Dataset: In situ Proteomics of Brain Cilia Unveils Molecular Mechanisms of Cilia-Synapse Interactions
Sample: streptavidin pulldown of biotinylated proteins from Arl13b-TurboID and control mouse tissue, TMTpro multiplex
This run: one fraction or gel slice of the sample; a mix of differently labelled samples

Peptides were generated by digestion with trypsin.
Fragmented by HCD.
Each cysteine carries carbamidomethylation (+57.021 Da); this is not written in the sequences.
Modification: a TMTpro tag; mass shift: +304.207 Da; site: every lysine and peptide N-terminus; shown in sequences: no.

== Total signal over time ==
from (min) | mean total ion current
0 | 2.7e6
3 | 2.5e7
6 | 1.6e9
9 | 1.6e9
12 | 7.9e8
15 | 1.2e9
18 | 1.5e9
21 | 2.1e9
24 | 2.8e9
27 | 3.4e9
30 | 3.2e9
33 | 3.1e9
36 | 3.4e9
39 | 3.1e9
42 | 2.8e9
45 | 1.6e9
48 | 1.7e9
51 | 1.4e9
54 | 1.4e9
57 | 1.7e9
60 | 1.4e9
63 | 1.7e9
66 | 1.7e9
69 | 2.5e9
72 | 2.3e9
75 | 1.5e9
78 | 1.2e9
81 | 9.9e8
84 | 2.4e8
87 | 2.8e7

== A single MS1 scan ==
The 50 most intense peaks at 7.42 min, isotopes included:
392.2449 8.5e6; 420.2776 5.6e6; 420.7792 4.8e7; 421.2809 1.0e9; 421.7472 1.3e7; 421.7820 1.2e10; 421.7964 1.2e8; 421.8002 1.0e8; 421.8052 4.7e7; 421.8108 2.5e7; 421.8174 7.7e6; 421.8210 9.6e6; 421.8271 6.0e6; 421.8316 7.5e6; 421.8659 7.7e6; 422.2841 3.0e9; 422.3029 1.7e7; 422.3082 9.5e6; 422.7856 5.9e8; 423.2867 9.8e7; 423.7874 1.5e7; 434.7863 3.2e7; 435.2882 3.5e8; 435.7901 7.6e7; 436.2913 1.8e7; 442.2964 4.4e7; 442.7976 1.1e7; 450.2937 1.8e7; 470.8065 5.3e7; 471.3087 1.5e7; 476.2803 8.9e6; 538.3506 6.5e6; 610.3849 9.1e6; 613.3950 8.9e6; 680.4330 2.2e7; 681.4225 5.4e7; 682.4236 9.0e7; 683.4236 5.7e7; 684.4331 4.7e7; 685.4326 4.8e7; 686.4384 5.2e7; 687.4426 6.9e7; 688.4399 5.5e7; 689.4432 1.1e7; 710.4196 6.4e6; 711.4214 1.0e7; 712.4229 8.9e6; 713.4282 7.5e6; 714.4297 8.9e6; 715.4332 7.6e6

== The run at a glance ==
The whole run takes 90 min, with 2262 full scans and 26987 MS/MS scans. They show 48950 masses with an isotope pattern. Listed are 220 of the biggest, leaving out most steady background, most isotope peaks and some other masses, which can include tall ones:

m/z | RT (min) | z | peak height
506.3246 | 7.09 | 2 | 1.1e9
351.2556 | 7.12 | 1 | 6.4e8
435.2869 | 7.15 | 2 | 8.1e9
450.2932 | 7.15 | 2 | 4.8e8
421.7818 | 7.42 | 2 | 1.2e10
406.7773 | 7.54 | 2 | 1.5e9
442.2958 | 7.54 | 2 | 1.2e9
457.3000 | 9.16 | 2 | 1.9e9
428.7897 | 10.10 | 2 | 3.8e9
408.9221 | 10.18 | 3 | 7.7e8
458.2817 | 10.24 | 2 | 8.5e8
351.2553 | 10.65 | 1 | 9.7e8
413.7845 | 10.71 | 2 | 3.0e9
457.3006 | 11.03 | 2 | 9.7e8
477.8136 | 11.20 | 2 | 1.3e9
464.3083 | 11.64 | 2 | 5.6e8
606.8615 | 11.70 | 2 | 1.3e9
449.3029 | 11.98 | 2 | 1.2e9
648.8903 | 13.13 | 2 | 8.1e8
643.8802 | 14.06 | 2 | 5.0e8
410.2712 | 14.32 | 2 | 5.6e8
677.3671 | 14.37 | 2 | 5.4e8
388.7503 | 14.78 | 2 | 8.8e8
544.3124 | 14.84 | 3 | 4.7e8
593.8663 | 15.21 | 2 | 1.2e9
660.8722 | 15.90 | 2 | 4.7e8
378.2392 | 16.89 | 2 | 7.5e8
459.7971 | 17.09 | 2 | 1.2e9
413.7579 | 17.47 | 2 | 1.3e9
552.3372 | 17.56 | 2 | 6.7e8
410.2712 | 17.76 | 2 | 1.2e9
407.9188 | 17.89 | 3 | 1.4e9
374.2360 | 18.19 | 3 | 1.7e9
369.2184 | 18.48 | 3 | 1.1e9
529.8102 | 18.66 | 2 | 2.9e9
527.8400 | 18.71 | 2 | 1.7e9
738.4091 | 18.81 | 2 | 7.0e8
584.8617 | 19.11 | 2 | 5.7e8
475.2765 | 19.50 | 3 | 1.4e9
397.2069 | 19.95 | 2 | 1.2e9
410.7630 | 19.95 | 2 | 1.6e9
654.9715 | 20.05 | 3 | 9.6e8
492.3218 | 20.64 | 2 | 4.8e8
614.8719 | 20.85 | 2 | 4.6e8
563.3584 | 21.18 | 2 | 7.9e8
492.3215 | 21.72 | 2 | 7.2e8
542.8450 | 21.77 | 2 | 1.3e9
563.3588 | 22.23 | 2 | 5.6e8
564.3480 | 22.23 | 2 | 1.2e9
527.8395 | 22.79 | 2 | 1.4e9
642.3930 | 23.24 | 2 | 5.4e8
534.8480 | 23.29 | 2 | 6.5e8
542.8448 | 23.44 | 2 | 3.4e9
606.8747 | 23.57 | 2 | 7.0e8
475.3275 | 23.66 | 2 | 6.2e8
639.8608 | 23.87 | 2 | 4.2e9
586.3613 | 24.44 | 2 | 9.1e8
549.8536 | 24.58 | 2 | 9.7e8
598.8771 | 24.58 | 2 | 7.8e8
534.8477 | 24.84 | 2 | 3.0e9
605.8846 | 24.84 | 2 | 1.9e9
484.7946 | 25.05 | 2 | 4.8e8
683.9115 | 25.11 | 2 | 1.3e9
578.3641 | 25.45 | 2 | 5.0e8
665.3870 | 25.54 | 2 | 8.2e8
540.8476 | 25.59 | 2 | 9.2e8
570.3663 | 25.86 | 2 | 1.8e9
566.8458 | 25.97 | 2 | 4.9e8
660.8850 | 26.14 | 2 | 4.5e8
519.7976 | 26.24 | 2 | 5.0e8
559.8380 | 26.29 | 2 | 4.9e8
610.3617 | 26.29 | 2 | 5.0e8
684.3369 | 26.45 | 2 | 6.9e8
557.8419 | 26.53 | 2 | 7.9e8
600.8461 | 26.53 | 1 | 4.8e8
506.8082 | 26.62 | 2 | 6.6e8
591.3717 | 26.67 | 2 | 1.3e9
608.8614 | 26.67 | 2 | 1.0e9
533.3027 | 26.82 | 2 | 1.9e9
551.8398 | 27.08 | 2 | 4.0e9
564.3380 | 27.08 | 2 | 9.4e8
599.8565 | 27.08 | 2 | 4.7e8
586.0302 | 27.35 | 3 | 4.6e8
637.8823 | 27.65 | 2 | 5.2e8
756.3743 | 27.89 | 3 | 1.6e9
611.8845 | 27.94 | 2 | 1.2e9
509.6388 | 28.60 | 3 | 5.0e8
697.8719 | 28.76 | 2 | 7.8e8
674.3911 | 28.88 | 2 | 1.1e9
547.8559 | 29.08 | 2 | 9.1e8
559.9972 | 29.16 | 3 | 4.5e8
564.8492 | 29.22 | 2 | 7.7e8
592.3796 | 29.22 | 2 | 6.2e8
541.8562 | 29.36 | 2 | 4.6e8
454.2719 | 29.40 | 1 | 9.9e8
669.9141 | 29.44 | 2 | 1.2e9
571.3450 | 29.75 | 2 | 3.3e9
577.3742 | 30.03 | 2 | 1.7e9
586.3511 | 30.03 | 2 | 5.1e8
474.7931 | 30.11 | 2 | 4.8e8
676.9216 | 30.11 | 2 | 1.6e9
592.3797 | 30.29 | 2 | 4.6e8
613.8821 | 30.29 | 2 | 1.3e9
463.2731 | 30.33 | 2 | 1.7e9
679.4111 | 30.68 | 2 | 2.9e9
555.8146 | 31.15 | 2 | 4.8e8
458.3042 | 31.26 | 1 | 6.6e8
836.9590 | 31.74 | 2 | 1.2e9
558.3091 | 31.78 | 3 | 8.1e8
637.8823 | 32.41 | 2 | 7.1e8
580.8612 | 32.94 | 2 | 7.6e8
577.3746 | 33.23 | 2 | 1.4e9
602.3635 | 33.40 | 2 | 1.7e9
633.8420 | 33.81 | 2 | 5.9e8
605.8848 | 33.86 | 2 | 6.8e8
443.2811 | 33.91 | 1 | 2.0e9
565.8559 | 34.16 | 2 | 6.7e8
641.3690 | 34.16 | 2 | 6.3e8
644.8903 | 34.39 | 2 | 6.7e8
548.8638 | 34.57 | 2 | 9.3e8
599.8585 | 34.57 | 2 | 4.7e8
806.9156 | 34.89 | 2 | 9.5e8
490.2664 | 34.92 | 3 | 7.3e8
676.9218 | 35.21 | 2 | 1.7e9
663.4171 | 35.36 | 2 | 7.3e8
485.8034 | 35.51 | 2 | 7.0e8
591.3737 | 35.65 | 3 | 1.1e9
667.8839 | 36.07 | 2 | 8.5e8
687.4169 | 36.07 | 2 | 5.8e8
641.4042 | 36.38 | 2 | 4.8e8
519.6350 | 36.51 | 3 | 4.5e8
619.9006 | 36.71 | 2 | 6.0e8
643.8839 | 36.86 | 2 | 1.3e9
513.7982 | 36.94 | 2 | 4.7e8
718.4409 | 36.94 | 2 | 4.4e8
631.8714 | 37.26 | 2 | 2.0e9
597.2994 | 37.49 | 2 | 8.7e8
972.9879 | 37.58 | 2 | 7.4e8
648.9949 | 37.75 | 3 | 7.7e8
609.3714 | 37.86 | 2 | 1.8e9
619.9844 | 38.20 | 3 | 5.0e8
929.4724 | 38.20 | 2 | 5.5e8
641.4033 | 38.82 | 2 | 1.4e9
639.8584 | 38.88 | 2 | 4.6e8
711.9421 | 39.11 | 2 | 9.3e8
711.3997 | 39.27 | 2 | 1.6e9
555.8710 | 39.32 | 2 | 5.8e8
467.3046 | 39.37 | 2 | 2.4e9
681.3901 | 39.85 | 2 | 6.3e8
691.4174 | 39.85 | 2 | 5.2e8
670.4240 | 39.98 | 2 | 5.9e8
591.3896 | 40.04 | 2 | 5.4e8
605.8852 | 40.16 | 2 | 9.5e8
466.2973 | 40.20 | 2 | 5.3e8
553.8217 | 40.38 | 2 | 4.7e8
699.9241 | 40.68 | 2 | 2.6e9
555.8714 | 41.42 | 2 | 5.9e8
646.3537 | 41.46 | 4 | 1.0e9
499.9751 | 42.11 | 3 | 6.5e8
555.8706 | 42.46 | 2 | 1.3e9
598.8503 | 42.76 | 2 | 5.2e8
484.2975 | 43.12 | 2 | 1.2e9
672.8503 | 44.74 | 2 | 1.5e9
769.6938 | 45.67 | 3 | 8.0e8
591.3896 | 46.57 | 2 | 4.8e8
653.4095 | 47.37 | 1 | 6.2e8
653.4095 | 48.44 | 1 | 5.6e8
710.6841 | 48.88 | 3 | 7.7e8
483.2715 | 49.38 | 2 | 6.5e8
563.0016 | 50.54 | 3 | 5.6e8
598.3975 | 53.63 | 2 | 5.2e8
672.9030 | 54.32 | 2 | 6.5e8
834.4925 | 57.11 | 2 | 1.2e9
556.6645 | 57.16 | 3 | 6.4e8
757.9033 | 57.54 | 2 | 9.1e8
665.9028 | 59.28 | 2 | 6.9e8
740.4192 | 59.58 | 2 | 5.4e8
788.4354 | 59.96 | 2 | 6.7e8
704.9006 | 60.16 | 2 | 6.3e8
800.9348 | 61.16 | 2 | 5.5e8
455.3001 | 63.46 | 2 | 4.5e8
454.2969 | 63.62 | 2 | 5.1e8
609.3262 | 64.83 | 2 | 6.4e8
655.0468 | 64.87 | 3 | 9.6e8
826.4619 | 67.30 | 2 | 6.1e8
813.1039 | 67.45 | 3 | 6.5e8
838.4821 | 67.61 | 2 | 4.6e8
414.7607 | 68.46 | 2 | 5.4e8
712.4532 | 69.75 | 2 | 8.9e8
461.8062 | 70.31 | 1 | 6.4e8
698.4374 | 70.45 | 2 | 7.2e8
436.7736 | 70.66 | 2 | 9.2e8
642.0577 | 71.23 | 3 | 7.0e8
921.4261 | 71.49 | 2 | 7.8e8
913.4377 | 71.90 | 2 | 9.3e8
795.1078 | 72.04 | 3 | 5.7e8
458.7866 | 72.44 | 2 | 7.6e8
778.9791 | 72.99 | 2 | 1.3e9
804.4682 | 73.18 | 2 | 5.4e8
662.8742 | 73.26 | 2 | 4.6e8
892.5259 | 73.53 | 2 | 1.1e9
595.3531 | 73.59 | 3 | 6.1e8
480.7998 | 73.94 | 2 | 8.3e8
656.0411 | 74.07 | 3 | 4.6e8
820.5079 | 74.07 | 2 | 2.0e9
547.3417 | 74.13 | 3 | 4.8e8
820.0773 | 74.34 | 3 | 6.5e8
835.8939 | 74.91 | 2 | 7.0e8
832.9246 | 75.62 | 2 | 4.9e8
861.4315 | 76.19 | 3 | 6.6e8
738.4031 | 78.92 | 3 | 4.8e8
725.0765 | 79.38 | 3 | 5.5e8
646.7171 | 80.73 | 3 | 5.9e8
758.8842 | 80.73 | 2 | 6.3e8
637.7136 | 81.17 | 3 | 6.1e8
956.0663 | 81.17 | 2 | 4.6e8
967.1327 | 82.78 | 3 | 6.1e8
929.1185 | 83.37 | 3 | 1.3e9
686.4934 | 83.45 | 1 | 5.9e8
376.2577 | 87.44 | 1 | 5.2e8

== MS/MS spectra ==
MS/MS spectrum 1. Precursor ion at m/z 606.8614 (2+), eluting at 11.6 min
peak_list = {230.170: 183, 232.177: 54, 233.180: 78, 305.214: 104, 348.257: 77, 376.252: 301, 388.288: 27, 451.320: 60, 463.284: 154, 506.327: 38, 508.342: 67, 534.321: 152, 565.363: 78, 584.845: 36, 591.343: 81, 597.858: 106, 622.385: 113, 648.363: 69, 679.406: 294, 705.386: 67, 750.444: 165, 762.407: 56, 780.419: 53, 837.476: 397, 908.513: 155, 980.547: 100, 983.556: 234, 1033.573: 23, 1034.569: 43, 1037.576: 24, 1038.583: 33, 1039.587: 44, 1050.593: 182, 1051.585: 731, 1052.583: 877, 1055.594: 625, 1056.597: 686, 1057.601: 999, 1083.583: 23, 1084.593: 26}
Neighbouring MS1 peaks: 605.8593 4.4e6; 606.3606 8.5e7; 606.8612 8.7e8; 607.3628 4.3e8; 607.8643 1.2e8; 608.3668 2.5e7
Fragment annotation: 305.214 = intact tag, 348.257 = a1, 376.252 = b1, 451.320 = y1, 463.284 = b2, 506.327 = a3, 508.342 = y2, 534.321 = b3, 565.363 = y3, 591.343 = b4, 597.858 = prec-H2O++, 622.385 = y4, 648.363 = b5, 679.406 = y5, 705.386 = b6, 750.444 = y6, 762.407 = b7, 837.476 = y7
Proposed peptide: ASAGGGGK (secure, 99%)
Source protein: Propionyl-CoA carboxylase alpha chain, mitochondrial (Pcca, Q91ZA3)

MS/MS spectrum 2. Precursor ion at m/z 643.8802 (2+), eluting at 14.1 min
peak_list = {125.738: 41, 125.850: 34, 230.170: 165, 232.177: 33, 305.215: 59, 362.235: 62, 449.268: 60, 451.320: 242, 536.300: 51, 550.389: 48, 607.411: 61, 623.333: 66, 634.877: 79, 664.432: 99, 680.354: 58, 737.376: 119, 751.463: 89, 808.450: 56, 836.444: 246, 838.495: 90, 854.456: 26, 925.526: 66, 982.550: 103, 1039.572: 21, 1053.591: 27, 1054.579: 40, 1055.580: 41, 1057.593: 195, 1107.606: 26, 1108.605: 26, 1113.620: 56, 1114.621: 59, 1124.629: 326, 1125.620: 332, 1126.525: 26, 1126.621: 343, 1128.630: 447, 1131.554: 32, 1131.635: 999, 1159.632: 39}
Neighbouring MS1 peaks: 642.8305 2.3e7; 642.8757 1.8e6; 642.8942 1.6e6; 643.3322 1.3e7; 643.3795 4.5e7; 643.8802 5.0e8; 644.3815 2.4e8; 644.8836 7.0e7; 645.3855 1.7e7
Fragment annotation: 305.215 = intact tag, 362.235 = b1, 449.268 = b2, 451.320 = y1, 536.300 = b3, 550.389 = y2, 607.411 = y3, 623.333 = b4, 634.877 = prec-H2O++, 664.432 = y4, 680.354 = b5, 737.376 = b6, 751.463 = y5, 808.450 = a7, 836.444 = b7, 838.495 = y6, 925.526 = y7
Proposed peptide: GSSSGGVK (secure, 99%)
Source protein: Keratin, type II cytoskeletal 1 (KRT1, P04264, Homo sapiens) (or a close relative), a common contaminant

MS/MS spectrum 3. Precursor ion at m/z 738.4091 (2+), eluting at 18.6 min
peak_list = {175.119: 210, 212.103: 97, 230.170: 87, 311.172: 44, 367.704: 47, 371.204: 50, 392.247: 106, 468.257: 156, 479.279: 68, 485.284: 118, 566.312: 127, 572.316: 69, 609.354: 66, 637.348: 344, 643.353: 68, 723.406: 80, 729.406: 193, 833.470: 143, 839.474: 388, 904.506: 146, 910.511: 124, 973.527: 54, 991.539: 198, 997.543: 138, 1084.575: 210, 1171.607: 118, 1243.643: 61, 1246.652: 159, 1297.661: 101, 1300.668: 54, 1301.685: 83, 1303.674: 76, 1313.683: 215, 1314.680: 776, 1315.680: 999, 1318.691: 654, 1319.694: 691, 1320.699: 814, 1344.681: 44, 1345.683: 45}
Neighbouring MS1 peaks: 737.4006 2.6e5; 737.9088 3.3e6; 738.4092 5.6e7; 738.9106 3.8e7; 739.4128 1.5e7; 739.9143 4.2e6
Fragment annotation: 175.119 = y1, 311.172 = int. PNV, 371.204 = y3-NH3, 392.247 = b1, 468.257 = y4-NH3, 479.279 = b2, 485.284 = y4, 566.312 = b3, 572.316 = y5, 609.354 = a4, 637.348 = b4, 643.353 = y6, 729.406 = prec-H2O++, 833.470 = b6, 839.474 = y8, 904.506 = b7, 910.511 = y9, 973.527 = b8-H2O, 991.539 = b8, 997.543 = y10, 1084.575 = y11
Proposed peptide: SSSAPVASPNVR (secure, 99%)
Source protein: Pyruvate carboxylase, mitochondrial (Pc, Q05920)

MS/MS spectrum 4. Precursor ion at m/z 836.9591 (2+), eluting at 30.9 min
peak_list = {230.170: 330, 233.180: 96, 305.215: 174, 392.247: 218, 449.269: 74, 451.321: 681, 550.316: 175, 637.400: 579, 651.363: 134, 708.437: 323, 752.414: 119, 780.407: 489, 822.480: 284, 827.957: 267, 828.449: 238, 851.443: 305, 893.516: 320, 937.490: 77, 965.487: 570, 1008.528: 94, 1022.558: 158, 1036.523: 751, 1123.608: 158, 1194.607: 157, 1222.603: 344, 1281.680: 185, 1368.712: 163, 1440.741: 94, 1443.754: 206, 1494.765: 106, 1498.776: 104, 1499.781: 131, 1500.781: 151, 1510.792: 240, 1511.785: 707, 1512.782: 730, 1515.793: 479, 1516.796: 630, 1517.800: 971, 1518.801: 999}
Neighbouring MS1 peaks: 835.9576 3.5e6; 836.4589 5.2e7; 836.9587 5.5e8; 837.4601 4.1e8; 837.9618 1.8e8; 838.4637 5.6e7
Fragment annotation: 305.215 = intact tag, 392.247 = b1, 449.269 = b2, 451.321 = y1, 550.316 = b3, 637.400 = y2, 651.363 = b4, 708.437 = y3, 752.414 = a5, 780.407 = b5, 822.480 = y4, 827.957 = prec-H2O++, 828.449 = prec-NH3++, 851.443 = b6, 893.516 = y5, 937.490 = a7, 965.487 = b7, 1008.528 = a8, 1022.558 = y6, 1036.523 = b8, 1123.608 = y7, 1194.607 = a9, 1222.603 = b9, 1281.680 = y9
Proposed peptide: SGTTEANAWK (secure, 99%)
Source protein: Streptavidin (P22629, Streptomyces avidinii), a common contaminant

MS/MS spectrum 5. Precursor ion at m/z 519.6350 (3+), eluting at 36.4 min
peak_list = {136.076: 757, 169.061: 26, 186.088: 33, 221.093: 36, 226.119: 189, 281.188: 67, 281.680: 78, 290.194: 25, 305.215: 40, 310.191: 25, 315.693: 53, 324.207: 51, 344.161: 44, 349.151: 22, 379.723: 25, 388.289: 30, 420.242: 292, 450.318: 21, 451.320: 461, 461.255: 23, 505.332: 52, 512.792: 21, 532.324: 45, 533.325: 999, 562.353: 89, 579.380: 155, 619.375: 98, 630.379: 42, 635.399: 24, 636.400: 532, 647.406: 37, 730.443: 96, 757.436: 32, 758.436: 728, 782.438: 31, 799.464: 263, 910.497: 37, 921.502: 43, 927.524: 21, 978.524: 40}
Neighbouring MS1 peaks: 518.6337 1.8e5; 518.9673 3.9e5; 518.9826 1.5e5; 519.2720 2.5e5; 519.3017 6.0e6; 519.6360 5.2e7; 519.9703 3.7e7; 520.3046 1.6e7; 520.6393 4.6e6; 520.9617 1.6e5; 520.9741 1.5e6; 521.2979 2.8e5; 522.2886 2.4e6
Fragment annotation: 136.076 = Imm-Y, 186.088 = int. GQ, 221.093 = int. YG, 226.119 = int. PQ, 281.680 = y2-NH3++, 290.194 = y2++, 305.215 = intact tag, 310.191 = y3-NH3++, 349.151 = int. QYG, 420.242 = b1, 451.320 = y1, 505.332 = a2, 512.792 = y6++, 533.325 = b2, 562.353 = y2-NH3, 579.380 = y2, 619.375 = y3-NH3, 630.379 = b3, 636.400 = y3, 730.443 = a4, 758.436 = b4, 782.438 = y4-NH3, 799.464 = y4, 910.497 = y5-NH3, 921.502 = b5, 927.524 = y5, 978.524 = b6
Proposed peptide: DLPQYGQK (secure, 99%)
Source protein: Protein SCAI (Scai, Q8C8N2)

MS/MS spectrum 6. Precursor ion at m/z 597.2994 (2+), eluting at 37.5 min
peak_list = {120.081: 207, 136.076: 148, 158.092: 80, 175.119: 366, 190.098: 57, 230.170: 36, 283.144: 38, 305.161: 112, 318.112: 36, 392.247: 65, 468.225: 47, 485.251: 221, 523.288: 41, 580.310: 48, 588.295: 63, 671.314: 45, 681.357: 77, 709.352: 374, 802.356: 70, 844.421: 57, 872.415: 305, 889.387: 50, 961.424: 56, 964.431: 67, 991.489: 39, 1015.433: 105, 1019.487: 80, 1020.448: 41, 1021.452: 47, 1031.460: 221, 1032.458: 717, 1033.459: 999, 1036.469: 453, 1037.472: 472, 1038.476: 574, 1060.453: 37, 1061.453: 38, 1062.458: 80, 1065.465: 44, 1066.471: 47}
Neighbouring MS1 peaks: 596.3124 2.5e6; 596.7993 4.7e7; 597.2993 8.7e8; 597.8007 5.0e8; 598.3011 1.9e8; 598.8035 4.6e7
Fragment annotation: 120.081 = Imm-F, 136.076 = Imm-Y, 158.092 = y1-NH3, 175.119 = y1, 305.161 = y2-NH3, 318.112 = int. MGE, 392.247 = b1, 468.225 = y3-NH3, 485.251 = y3, 523.288 = b2, 580.310 = b3, 588.295 = prec-H2O++, 671.314 = y5, 681.357 = a4, 709.352 = b4, 802.356 = y6, 844.421 = a5, 872.415 = b5, 991.489 = a6, 1019.487 = b6
Proposed peptide: SMGEYFR (secure, 99%)
Source protein: ATP synthase F(1) complex subunit alpha, mitochondrial (Atp5f1a, Q03265)

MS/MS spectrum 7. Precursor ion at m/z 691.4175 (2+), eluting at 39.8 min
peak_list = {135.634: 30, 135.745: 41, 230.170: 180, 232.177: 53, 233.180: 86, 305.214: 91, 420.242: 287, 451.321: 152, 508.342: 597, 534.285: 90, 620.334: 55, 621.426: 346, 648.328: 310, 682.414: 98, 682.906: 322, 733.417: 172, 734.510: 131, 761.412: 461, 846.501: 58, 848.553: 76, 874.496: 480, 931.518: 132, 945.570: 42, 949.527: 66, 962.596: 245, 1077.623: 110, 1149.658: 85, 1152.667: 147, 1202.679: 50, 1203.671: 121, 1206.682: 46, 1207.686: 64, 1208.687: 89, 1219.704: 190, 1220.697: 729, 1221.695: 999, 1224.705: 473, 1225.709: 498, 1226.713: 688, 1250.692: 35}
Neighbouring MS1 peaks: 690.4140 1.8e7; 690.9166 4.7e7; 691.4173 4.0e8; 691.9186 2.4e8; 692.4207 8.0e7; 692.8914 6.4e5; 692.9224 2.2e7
Fragment annotation: 305.214 = intact tag, 420.242 = b1, 451.321 = y1, 508.342 = y2, 534.285 = b2, 620.334 = a3, 621.426 = y3, 648.328 = b3, 682.414 = prec-H2O++, 682.906 = prec-NH3++, 733.417 = a4, 734.510 = y4, 761.412 = b4, 846.501 = a5, 848.553 = y5, 874.496 = b5, 931.518 = b6, 945.570 = y6-NH3, 962.596 = y6
Proposed peptide: DNNLLGK (secure, 99%)
Source protein: Heat shock cognate 71 kDa protein (Hspa8, P63017) (or a close relative)

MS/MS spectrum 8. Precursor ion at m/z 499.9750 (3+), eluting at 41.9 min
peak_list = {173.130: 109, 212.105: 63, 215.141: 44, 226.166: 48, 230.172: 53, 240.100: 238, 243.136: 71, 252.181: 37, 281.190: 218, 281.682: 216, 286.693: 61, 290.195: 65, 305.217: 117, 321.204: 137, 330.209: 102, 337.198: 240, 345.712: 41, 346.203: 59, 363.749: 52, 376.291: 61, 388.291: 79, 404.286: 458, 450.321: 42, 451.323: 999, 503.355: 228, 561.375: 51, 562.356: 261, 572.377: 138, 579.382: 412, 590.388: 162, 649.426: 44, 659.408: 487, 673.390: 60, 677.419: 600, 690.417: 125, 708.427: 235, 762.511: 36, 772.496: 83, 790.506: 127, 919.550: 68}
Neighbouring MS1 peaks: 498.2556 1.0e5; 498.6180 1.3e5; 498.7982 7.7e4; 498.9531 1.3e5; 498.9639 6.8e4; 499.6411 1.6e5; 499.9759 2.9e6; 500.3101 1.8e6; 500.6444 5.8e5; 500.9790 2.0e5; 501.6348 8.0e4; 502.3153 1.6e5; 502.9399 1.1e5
Fragment annotation: 215.141 = int. IE-CO, 226.166 = y1++, 243.136 = int. IE, 281.682 = y2-NH3++, 290.195 = y2++, 305.217 = intact tag, 345.712 = y3-H2O++, 346.203 = y3-NH3++, 376.291 = a1, 404.286 = b1, 451.323 = y1, 503.355 = b2, 561.375 = y2-H2O, 562.356 = y2-NH3, 572.377 = b3-H2O, 579.382 = y2, 590.388 = b3, 649.426 = a4, 659.408 = b4-H2O, 677.419 = b4, 690.417 = y3-H2O, 708.427 = y3, 762.511 = a5, 772.496 = b5-H2O, 790.506 = b5, 919.550 = b6
Proposed peptide: VVSSIEQK (secure, 99%)
Source protein: 14-3-3 protein zeta/delta (Ywhaz, P63101)

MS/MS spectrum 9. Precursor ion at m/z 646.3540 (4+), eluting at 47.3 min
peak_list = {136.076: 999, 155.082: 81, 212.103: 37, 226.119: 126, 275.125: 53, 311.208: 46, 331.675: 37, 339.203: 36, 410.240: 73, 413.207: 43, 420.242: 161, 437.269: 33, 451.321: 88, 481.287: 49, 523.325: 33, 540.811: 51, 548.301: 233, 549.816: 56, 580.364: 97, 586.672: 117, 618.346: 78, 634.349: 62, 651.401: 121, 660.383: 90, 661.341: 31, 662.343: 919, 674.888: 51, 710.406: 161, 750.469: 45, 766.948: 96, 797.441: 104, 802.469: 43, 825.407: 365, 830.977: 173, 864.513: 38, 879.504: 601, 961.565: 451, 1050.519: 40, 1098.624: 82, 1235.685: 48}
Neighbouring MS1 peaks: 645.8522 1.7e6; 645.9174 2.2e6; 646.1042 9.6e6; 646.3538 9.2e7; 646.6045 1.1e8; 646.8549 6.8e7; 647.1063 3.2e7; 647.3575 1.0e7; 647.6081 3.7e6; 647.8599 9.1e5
Fragment annotation: 136.076 = Imm-Y, 155.082 = int. PG, 212.103 = int. PN, 226.119 = int. PGA, 275.125 = int. HH, 339.203 = int. PGAI, 410.240 = int. PGAIA, 420.242 = b1, 451.321 = y1, 481.287 = y6++, 523.325 = int. PGAIAI, 540.811 = y7-H2O++, 548.301 = b2, 549.816 = y7++, 580.364 = y2, 586.672 = y14+++, 618.346 = y8++, 634.349 = a3, 651.401 = y3, 662.343 = b3, 674.888 = y9++, 710.406 = y10++, 750.469 = y4, 766.948 = y11++, 802.469 = y12++, 825.407 = b4, 830.977 = y13++, 864.513 = y5, 879.504 = y14++, 961.565 = y6, 1050.519 = b7, 1098.624 = y7, 1235.685 = y8
Proposed peptide: DQNYPGAIAIHHPNVAEK (secure, 99%)
Source protein: Protease 1 (P15636, Achromobacter lyticus), a common contaminant

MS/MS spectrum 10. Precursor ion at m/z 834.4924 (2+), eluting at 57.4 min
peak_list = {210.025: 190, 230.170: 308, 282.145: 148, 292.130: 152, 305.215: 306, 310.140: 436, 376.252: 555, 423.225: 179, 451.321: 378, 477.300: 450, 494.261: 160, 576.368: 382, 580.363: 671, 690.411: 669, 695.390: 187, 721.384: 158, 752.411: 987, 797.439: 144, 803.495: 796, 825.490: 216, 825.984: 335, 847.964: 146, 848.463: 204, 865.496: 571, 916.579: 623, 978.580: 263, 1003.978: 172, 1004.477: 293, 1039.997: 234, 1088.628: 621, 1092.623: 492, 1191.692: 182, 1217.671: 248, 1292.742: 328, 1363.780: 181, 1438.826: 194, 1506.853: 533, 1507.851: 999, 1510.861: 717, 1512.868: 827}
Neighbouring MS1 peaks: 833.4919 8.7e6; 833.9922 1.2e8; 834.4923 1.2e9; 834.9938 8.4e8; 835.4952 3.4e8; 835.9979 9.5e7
Fragment annotation: 305.215 = intact tag, 376.252 = b1, 451.321 = y1, 477.300 = b2, 576.368 = b3, 580.363 = y2, 690.411 = b4, 695.390 = y3, 752.411 = y4, 803.495 = b5, 825.490 = prec-H2O++, 825.984 = prec-NH3++, 848.463 = y5-NH3, 865.496 = y5, 916.579 = b6, 978.580 = y6, 1088.628 = b8, 1092.623 = y7, 1191.692 = y8, 1217.671 = b9, 1292.742 = y9
Proposed peptide: ATVNLLGDEK (secure, 99%)
Source protein: Receptor expression-enhancing protein (Reep5, G3X8R0)

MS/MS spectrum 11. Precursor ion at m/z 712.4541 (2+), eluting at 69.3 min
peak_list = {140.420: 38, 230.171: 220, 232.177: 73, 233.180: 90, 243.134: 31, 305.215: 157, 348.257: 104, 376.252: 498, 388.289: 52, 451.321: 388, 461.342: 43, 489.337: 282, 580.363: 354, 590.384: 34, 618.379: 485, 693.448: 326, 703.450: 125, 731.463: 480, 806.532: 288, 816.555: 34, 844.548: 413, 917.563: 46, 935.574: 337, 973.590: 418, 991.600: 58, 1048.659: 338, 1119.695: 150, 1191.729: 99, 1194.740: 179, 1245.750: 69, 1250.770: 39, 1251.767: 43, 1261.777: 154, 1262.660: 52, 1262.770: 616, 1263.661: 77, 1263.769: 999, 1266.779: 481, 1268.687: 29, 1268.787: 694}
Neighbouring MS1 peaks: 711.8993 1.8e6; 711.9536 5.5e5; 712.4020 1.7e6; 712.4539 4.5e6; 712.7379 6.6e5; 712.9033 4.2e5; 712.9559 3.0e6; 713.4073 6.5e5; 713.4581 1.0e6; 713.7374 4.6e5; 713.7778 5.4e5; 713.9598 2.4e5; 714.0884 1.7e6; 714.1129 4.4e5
Fragment annotation: 243.134 = int. IE, 305.215 = intact tag, 348.257 = a1, 376.252 = b1, 451.321 = y1, 461.342 = a2, 489.337 = b2, 580.363 = y2, 590.384 = a3, 618.379 = b3, 693.448 = y3, 703.450 = prec-H2O++, 731.463 = b4, 806.532 = y4, 816.555 = a5, 844.548 = b5, 917.563 = y5-H2O, 935.574 = y5, 973.590 = b6, 1048.659 = y6
Proposed peptide: AIELLEK (favoured, 80%); else ALELLEK (outside chance, 10%); else AIEILEK (outside chance, 10%)
Source protein: Protein lin-7 homolog A (Lin7a, Q8JZS0) (or a close relative)

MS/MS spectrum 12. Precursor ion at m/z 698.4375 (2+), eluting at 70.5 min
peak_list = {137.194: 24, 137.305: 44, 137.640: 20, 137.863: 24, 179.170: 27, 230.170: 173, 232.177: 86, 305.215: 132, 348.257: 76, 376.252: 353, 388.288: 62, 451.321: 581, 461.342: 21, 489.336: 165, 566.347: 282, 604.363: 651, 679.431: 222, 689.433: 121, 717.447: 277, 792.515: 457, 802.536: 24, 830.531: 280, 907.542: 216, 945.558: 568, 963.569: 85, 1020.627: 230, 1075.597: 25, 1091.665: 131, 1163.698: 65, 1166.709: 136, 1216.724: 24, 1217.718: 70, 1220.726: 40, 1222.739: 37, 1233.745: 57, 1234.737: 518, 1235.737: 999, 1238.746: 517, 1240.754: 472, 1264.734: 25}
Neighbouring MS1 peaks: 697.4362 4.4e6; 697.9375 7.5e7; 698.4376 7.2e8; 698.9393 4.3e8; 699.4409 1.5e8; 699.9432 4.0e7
Fragment annotation: 305.215 = intact tag, 348.257 = a1, 376.252 = b1, 451.321 = y1, 461.342 = a2, 489.336 = b2, 566.347 = y2, 604.363 = b3, 679.431 = y3, 689.433 = prec-H2O++, 717.447 = b4, 792.515 = y4, 802.536 = a5, 830.531 = b5, 907.542 = y5, 945.558 = b6, 1020.627 = y6
Proposed peptide: ALDLLDK (probable, 95%)
Source protein: Mitogen-activated protein kinase 1 (Mapk1, P63085) (or a close relative)

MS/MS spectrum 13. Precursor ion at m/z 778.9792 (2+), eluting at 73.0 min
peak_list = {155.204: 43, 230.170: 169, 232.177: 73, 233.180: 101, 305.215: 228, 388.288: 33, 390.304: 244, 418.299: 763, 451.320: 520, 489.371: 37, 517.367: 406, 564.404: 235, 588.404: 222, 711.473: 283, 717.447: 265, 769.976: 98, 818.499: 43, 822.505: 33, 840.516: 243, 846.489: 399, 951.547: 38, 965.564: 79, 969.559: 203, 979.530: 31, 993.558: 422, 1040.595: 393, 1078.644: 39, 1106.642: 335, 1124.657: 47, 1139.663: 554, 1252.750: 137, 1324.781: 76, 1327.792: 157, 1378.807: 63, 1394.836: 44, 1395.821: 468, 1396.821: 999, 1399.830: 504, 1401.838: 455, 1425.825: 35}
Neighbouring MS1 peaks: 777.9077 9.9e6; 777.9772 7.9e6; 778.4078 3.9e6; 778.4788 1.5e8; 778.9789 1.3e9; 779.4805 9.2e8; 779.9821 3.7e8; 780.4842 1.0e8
Fragment annotation: 305.215 = intact tag, 390.304 = a1, 418.299 = b1, 451.320 = y1, 489.371 = a2, 517.367 = b2, 564.404 = y2, 588.404 = b3, 711.473 = y3, 717.447 = b4, 769.976 = prec-H2O++, 818.499 = a5, 822.505 = y4-H2O, 840.516 = y4, 846.489 = b5, 951.547 = y5-H2O, 965.564 = a6, 969.559 = y5, 993.558 = b6, 1040.595 = y6, 1078.644 = a7, 1106.642 = b7, 1139.663 = y7
Proposed peptide: IVAEEFLK (secure, 99%)
Source protein: Actin-related protein 2/3 complex subunit 4 (Arpc4, P59999)

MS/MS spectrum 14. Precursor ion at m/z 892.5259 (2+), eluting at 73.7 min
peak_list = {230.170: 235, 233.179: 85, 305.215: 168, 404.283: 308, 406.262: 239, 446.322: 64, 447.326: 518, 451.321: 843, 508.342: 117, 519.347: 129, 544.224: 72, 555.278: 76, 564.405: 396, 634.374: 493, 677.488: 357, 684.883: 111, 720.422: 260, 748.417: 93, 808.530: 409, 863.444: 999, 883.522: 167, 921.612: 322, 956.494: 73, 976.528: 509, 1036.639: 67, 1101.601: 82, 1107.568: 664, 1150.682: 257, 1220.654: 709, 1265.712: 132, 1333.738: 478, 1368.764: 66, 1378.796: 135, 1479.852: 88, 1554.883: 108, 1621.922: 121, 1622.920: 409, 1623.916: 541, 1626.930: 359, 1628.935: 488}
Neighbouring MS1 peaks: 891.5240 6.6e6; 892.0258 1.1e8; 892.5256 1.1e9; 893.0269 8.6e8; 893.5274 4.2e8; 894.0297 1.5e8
Fragment annotation: 305.215 = intact tag, 406.262 = b1, 451.321 = y1, 519.347 = b2, 564.405 = y2, 634.374 = b3, 677.488 = y3, 720.422 = a4, 748.417 = b4, 808.530 = y4, 863.444 = b5, 883.522 = prec-H2O++, 921.612 = y5, 976.528 = b6, 1036.639 = y6, 1107.568 = b7, 1150.682 = y7, 1220.654 = b8, 1265.712 = y8, 1333.738 = b9, 1378.796 = y9
Proposed peptide: TLDNDIMLIK (secure, 99%)
Source protein: Trypsin (P00761, Sus scrofa), a common contaminant

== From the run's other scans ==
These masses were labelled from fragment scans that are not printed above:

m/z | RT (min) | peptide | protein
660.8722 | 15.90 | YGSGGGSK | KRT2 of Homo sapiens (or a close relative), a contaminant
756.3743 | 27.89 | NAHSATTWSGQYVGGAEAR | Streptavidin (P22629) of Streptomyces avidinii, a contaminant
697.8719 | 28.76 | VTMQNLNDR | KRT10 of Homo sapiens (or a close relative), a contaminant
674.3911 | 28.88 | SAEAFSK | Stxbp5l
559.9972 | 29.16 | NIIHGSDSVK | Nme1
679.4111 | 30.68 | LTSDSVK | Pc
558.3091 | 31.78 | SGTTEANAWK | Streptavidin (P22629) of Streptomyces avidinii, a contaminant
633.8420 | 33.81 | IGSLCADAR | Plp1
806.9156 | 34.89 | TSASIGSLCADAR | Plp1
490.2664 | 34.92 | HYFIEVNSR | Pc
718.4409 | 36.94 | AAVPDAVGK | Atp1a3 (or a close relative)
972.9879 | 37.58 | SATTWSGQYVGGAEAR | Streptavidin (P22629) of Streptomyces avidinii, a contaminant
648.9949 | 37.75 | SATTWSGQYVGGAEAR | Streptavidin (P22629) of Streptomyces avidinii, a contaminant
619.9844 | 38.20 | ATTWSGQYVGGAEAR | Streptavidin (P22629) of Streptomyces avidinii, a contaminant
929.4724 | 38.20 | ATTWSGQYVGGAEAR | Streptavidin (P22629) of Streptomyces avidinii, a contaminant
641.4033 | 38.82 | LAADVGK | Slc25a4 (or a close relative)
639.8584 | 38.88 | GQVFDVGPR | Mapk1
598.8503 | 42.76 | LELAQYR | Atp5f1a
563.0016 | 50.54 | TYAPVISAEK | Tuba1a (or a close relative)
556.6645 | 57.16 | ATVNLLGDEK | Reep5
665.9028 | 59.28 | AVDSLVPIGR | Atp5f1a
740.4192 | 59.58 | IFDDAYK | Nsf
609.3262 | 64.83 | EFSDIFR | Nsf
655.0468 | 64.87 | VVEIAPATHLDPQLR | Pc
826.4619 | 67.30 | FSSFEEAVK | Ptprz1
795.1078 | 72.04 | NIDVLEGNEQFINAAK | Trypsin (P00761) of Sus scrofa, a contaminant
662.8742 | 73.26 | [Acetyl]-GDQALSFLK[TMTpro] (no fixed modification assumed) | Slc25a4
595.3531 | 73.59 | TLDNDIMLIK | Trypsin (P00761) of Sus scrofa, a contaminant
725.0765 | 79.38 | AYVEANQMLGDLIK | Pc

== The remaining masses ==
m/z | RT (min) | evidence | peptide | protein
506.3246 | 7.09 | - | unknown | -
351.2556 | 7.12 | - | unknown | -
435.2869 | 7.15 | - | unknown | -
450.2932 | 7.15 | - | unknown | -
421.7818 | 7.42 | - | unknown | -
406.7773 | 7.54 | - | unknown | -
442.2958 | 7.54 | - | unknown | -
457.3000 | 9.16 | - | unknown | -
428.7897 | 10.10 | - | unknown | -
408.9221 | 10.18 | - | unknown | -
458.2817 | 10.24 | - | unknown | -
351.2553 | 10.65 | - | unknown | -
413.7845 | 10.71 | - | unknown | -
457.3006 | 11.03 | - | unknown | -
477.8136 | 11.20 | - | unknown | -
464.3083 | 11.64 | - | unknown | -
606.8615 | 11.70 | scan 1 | ASAGGGGK | Pcca
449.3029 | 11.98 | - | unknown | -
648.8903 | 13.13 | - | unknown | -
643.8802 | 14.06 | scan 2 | GSSSGGVK | KRT1 of Homo sapiens (or a close relative), a contaminant
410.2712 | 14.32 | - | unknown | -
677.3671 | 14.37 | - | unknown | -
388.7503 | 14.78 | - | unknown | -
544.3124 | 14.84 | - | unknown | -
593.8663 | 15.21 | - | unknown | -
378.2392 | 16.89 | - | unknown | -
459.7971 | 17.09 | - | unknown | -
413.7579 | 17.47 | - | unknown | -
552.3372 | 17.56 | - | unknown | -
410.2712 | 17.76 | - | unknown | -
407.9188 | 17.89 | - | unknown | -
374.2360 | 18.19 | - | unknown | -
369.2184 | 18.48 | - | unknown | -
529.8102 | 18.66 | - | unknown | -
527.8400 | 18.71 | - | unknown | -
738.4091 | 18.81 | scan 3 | SSSAPVASPNVR | Pc
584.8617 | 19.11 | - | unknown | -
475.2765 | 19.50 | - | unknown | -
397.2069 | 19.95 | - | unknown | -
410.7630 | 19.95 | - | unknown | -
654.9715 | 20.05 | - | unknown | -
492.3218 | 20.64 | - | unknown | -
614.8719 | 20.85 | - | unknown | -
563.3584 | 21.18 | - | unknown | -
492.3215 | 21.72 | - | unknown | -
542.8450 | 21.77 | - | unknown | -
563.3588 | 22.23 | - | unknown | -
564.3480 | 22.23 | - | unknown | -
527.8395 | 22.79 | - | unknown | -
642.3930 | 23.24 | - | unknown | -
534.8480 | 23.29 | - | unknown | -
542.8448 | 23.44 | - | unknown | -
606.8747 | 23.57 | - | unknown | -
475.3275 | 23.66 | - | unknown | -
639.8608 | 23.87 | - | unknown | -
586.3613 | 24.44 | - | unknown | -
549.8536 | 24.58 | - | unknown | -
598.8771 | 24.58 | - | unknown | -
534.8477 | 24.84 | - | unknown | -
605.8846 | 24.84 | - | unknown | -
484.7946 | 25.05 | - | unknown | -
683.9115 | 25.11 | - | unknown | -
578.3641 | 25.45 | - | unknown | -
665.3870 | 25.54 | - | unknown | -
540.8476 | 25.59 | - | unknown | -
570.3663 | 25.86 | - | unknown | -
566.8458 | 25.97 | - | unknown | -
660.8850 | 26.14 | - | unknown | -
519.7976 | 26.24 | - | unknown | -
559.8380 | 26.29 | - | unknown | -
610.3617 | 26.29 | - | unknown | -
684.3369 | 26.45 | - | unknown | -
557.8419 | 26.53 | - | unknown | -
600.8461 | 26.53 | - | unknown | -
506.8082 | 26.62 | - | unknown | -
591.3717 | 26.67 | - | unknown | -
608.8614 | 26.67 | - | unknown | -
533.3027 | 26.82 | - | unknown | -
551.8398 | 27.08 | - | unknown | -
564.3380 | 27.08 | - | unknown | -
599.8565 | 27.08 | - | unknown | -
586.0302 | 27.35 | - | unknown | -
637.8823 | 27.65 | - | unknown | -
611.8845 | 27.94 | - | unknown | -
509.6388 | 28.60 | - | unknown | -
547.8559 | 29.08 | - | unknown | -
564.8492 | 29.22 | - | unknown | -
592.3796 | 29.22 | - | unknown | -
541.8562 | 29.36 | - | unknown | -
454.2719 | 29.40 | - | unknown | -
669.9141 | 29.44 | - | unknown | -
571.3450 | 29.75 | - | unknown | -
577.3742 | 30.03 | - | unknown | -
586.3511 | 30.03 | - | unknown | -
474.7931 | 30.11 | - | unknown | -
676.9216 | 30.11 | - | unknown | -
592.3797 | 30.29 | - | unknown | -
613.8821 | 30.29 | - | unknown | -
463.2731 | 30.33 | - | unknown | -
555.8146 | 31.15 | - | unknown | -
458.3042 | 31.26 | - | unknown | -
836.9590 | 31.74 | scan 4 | SGTTEANAWK | Streptavidin (P22629) of Streptomyces avidinii, a contaminant
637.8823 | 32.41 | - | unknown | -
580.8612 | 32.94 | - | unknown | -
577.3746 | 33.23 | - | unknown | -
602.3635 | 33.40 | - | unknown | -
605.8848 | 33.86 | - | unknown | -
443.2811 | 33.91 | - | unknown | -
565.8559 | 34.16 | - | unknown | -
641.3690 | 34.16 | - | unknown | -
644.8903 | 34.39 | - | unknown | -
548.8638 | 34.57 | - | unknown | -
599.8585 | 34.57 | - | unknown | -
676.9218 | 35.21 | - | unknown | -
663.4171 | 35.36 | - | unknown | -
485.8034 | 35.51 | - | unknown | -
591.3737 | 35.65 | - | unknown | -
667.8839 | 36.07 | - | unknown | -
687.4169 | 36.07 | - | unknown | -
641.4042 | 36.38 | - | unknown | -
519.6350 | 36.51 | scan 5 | DLPQYGQK | Scai
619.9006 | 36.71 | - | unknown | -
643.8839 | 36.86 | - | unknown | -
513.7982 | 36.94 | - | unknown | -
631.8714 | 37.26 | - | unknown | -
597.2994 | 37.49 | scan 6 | SMGEYFR | Atp5f1a
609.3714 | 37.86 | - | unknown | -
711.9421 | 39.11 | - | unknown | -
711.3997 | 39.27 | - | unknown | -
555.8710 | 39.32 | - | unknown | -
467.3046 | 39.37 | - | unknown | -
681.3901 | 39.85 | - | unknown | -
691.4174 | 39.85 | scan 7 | DNNLLGK | Hspa8 (or a close relative)
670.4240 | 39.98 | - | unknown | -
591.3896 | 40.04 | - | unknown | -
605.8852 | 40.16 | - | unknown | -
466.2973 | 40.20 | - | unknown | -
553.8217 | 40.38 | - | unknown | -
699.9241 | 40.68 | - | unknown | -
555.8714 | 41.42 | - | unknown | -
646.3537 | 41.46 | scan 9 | DQNYPGAIAIHHPNVAEK | Protease 1 (P15636) of Achromobacter lyticus, a contaminant
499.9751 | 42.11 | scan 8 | VVSSIEQK | Ywhaz
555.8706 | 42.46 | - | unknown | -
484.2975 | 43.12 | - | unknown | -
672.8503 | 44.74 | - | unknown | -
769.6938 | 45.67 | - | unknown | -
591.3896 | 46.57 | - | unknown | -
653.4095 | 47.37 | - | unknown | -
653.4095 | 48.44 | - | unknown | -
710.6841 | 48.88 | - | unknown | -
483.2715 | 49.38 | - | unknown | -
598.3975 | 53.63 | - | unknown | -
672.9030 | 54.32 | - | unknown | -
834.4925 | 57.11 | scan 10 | ATVNLLGDEK | Reep5
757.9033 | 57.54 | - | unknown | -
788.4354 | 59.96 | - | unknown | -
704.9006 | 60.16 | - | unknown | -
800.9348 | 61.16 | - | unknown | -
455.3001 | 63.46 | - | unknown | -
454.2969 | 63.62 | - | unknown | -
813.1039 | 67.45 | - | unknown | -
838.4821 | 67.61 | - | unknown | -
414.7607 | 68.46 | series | probably an ethoxylated polymer, one of a series with steps of C2H4O | -
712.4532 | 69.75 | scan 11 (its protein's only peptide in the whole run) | AIELLEK (I or L uncertain) | Lin7a (or a close relative) (rests on one peptide)
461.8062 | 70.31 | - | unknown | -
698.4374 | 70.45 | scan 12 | ALDLLDK | Mapk1 (or a close relative)
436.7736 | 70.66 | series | probably an ethoxylated polymer, one of a series with steps of C2H4O | -
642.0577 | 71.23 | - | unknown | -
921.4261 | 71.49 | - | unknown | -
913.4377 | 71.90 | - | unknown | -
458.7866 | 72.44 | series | probably an ethoxylated polymer, one of a series with steps of C2H4O | -
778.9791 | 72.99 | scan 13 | IVAEEFLK | Arpc4
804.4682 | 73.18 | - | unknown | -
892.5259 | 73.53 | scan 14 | TLDNDIMLIK | Trypsin (P00761) of Sus scrofa, a contaminant
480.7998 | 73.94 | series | probably an ethoxylated polymer, one of a series with steps of C2H4O | -
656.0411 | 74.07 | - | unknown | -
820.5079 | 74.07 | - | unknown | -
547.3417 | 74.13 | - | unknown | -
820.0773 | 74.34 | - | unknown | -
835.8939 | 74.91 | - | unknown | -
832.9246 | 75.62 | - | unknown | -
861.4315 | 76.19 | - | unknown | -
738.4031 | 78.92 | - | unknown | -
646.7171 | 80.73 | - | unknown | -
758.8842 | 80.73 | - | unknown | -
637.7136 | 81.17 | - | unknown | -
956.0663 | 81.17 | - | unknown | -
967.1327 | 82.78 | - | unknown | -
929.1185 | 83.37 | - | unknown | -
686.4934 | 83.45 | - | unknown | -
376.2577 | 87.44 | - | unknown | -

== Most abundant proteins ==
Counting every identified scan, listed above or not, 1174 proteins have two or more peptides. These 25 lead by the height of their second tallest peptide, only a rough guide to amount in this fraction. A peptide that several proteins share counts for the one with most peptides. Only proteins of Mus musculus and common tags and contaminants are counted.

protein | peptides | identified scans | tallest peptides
Streptavidin (P22629, Streptomyces avidinii), a common contaminant | 27 | 190 | 1.6e9 1.2e9 7.7e8
Pyruvate carboxylase, mitochondrial (Pc, Q05920) | 74 | 135 | 2.9e9 9.6e8 7.3e8
Propionyl-CoA carboxylase alpha chain, mitochondrial (Pcca, Q91ZA3) | 40 | 68 | 1.3e9 9.1e8 4.2e8
ATP synthase F(1) complex subunit alpha, mitochondrial (Atp5f1a, Q03265) | 25 | 38 | 8.7e8 6.9e8 5.2e8
Myelin proteolipid protein (Plp1, P60202) | 8 | 13 | 9.5e8 5.9e8 2.4e8
Trypsin (P00761, Sus scrofa), a common contaminant | 15 | 35 | 1.1e9 5.7e8 4.3e8
Tubulin alpha-1A chain (Tuba1a, P68369) (or a close relative) | 30 | 54 | 9.4e8 5.6e8 1.6e8
Vesicle-fusing ATPase (Nsf, P46460) | 19 | 22 | 6.4e8 5.4e8 1.5e8
ADP/ATP translocase 1 (Slc25a4, P48962) | 14 | 23 | 1.4e9 4.6e8 1.6e8
Mitogen-activated protein kinase 1 (Mapk1, P63085) | 8 | 12 | 7.2e8 4.6e8 9.4e7
Protease 1 (P15636, Achromobacter lyticus), a common contaminant | 35 | 81 | 1.0e9 4.3e8 4.0e8
Receptor-type tyrosine-protein phosphatase zeta (Ptprz1, B9EKR1) | 14 | 20 | 6.1e8 4.1e8 7.1e7
2',3'-cyclic-nucleotide 3'-phosphodiesterase (Cnp, P16330) | 10 | 21 | 4.1e8 3.6e8 2.6e7
Keratin, type II cytoskeletal 1 (KRT1, P04264, Homo sapiens), a common contaminant | 17 | 23 | 5.0e8 3.4e8 7.8e7
Nucleoside diphosphate kinase A (Nme1, P15532) | 8 | 12 | 4.5e8 3.3e8 4.8e7
Ubiquitin-like modifier-activating enzyme 1 (Uba1, Q02053) | 18 | 22 | 3.5e8 2.9e8 1.2e8
Cytochrome c oxidase subunit NDUFA4 (Ndufa4, Q62425) | 2 | 4 | 3.6e8 2.9e8
Glyceraldehyde-3-phosphate dehydrogenase (Gapdh, P16858) | 23 | 38 | 3.2e8 2.7e8 2.4e8
Sodium/potassium-transporting ATPase subunit alpha-3 (Atp1a3, Q6PIC6) | 27 | 38 | 4.4e8 2.6e8 2.4e8
Leucine-rich PPR motif-containing protein, mitochondrial (Lrpprc, Q6PB66) | 21 | 25 | 2.6e8 2.4e8 2.1e8
Cytoplasmic dynein 1 heavy chain 1 (Dync1h1, Q9JHU4) | 69 | 92 | 3.2e8 2.3e8 1.9e8
Syntaxin-binding protein 1 (Stxbp1, O08599) | 35 | 65 | 3.3e8 2.3e8 1.9e8
Keratin, type II cytoskeletal 2 epidermal (KRT2, P35908, Homo sapiens), a common contaminant | 22 | 32 | 4.7e8 2.3e8 1.0e8
Keratin, type I cytoskeletal 10 (KRT10, P13645, Homo sapiens), a common contaminant | 17 | 25 | 7.8e8 2.1e8 5.1e7
Heat shock cognate 71 kDa protein (Hspa8, P63017) | 15 | 22 | 5.2e8 2.1e8 1.3e8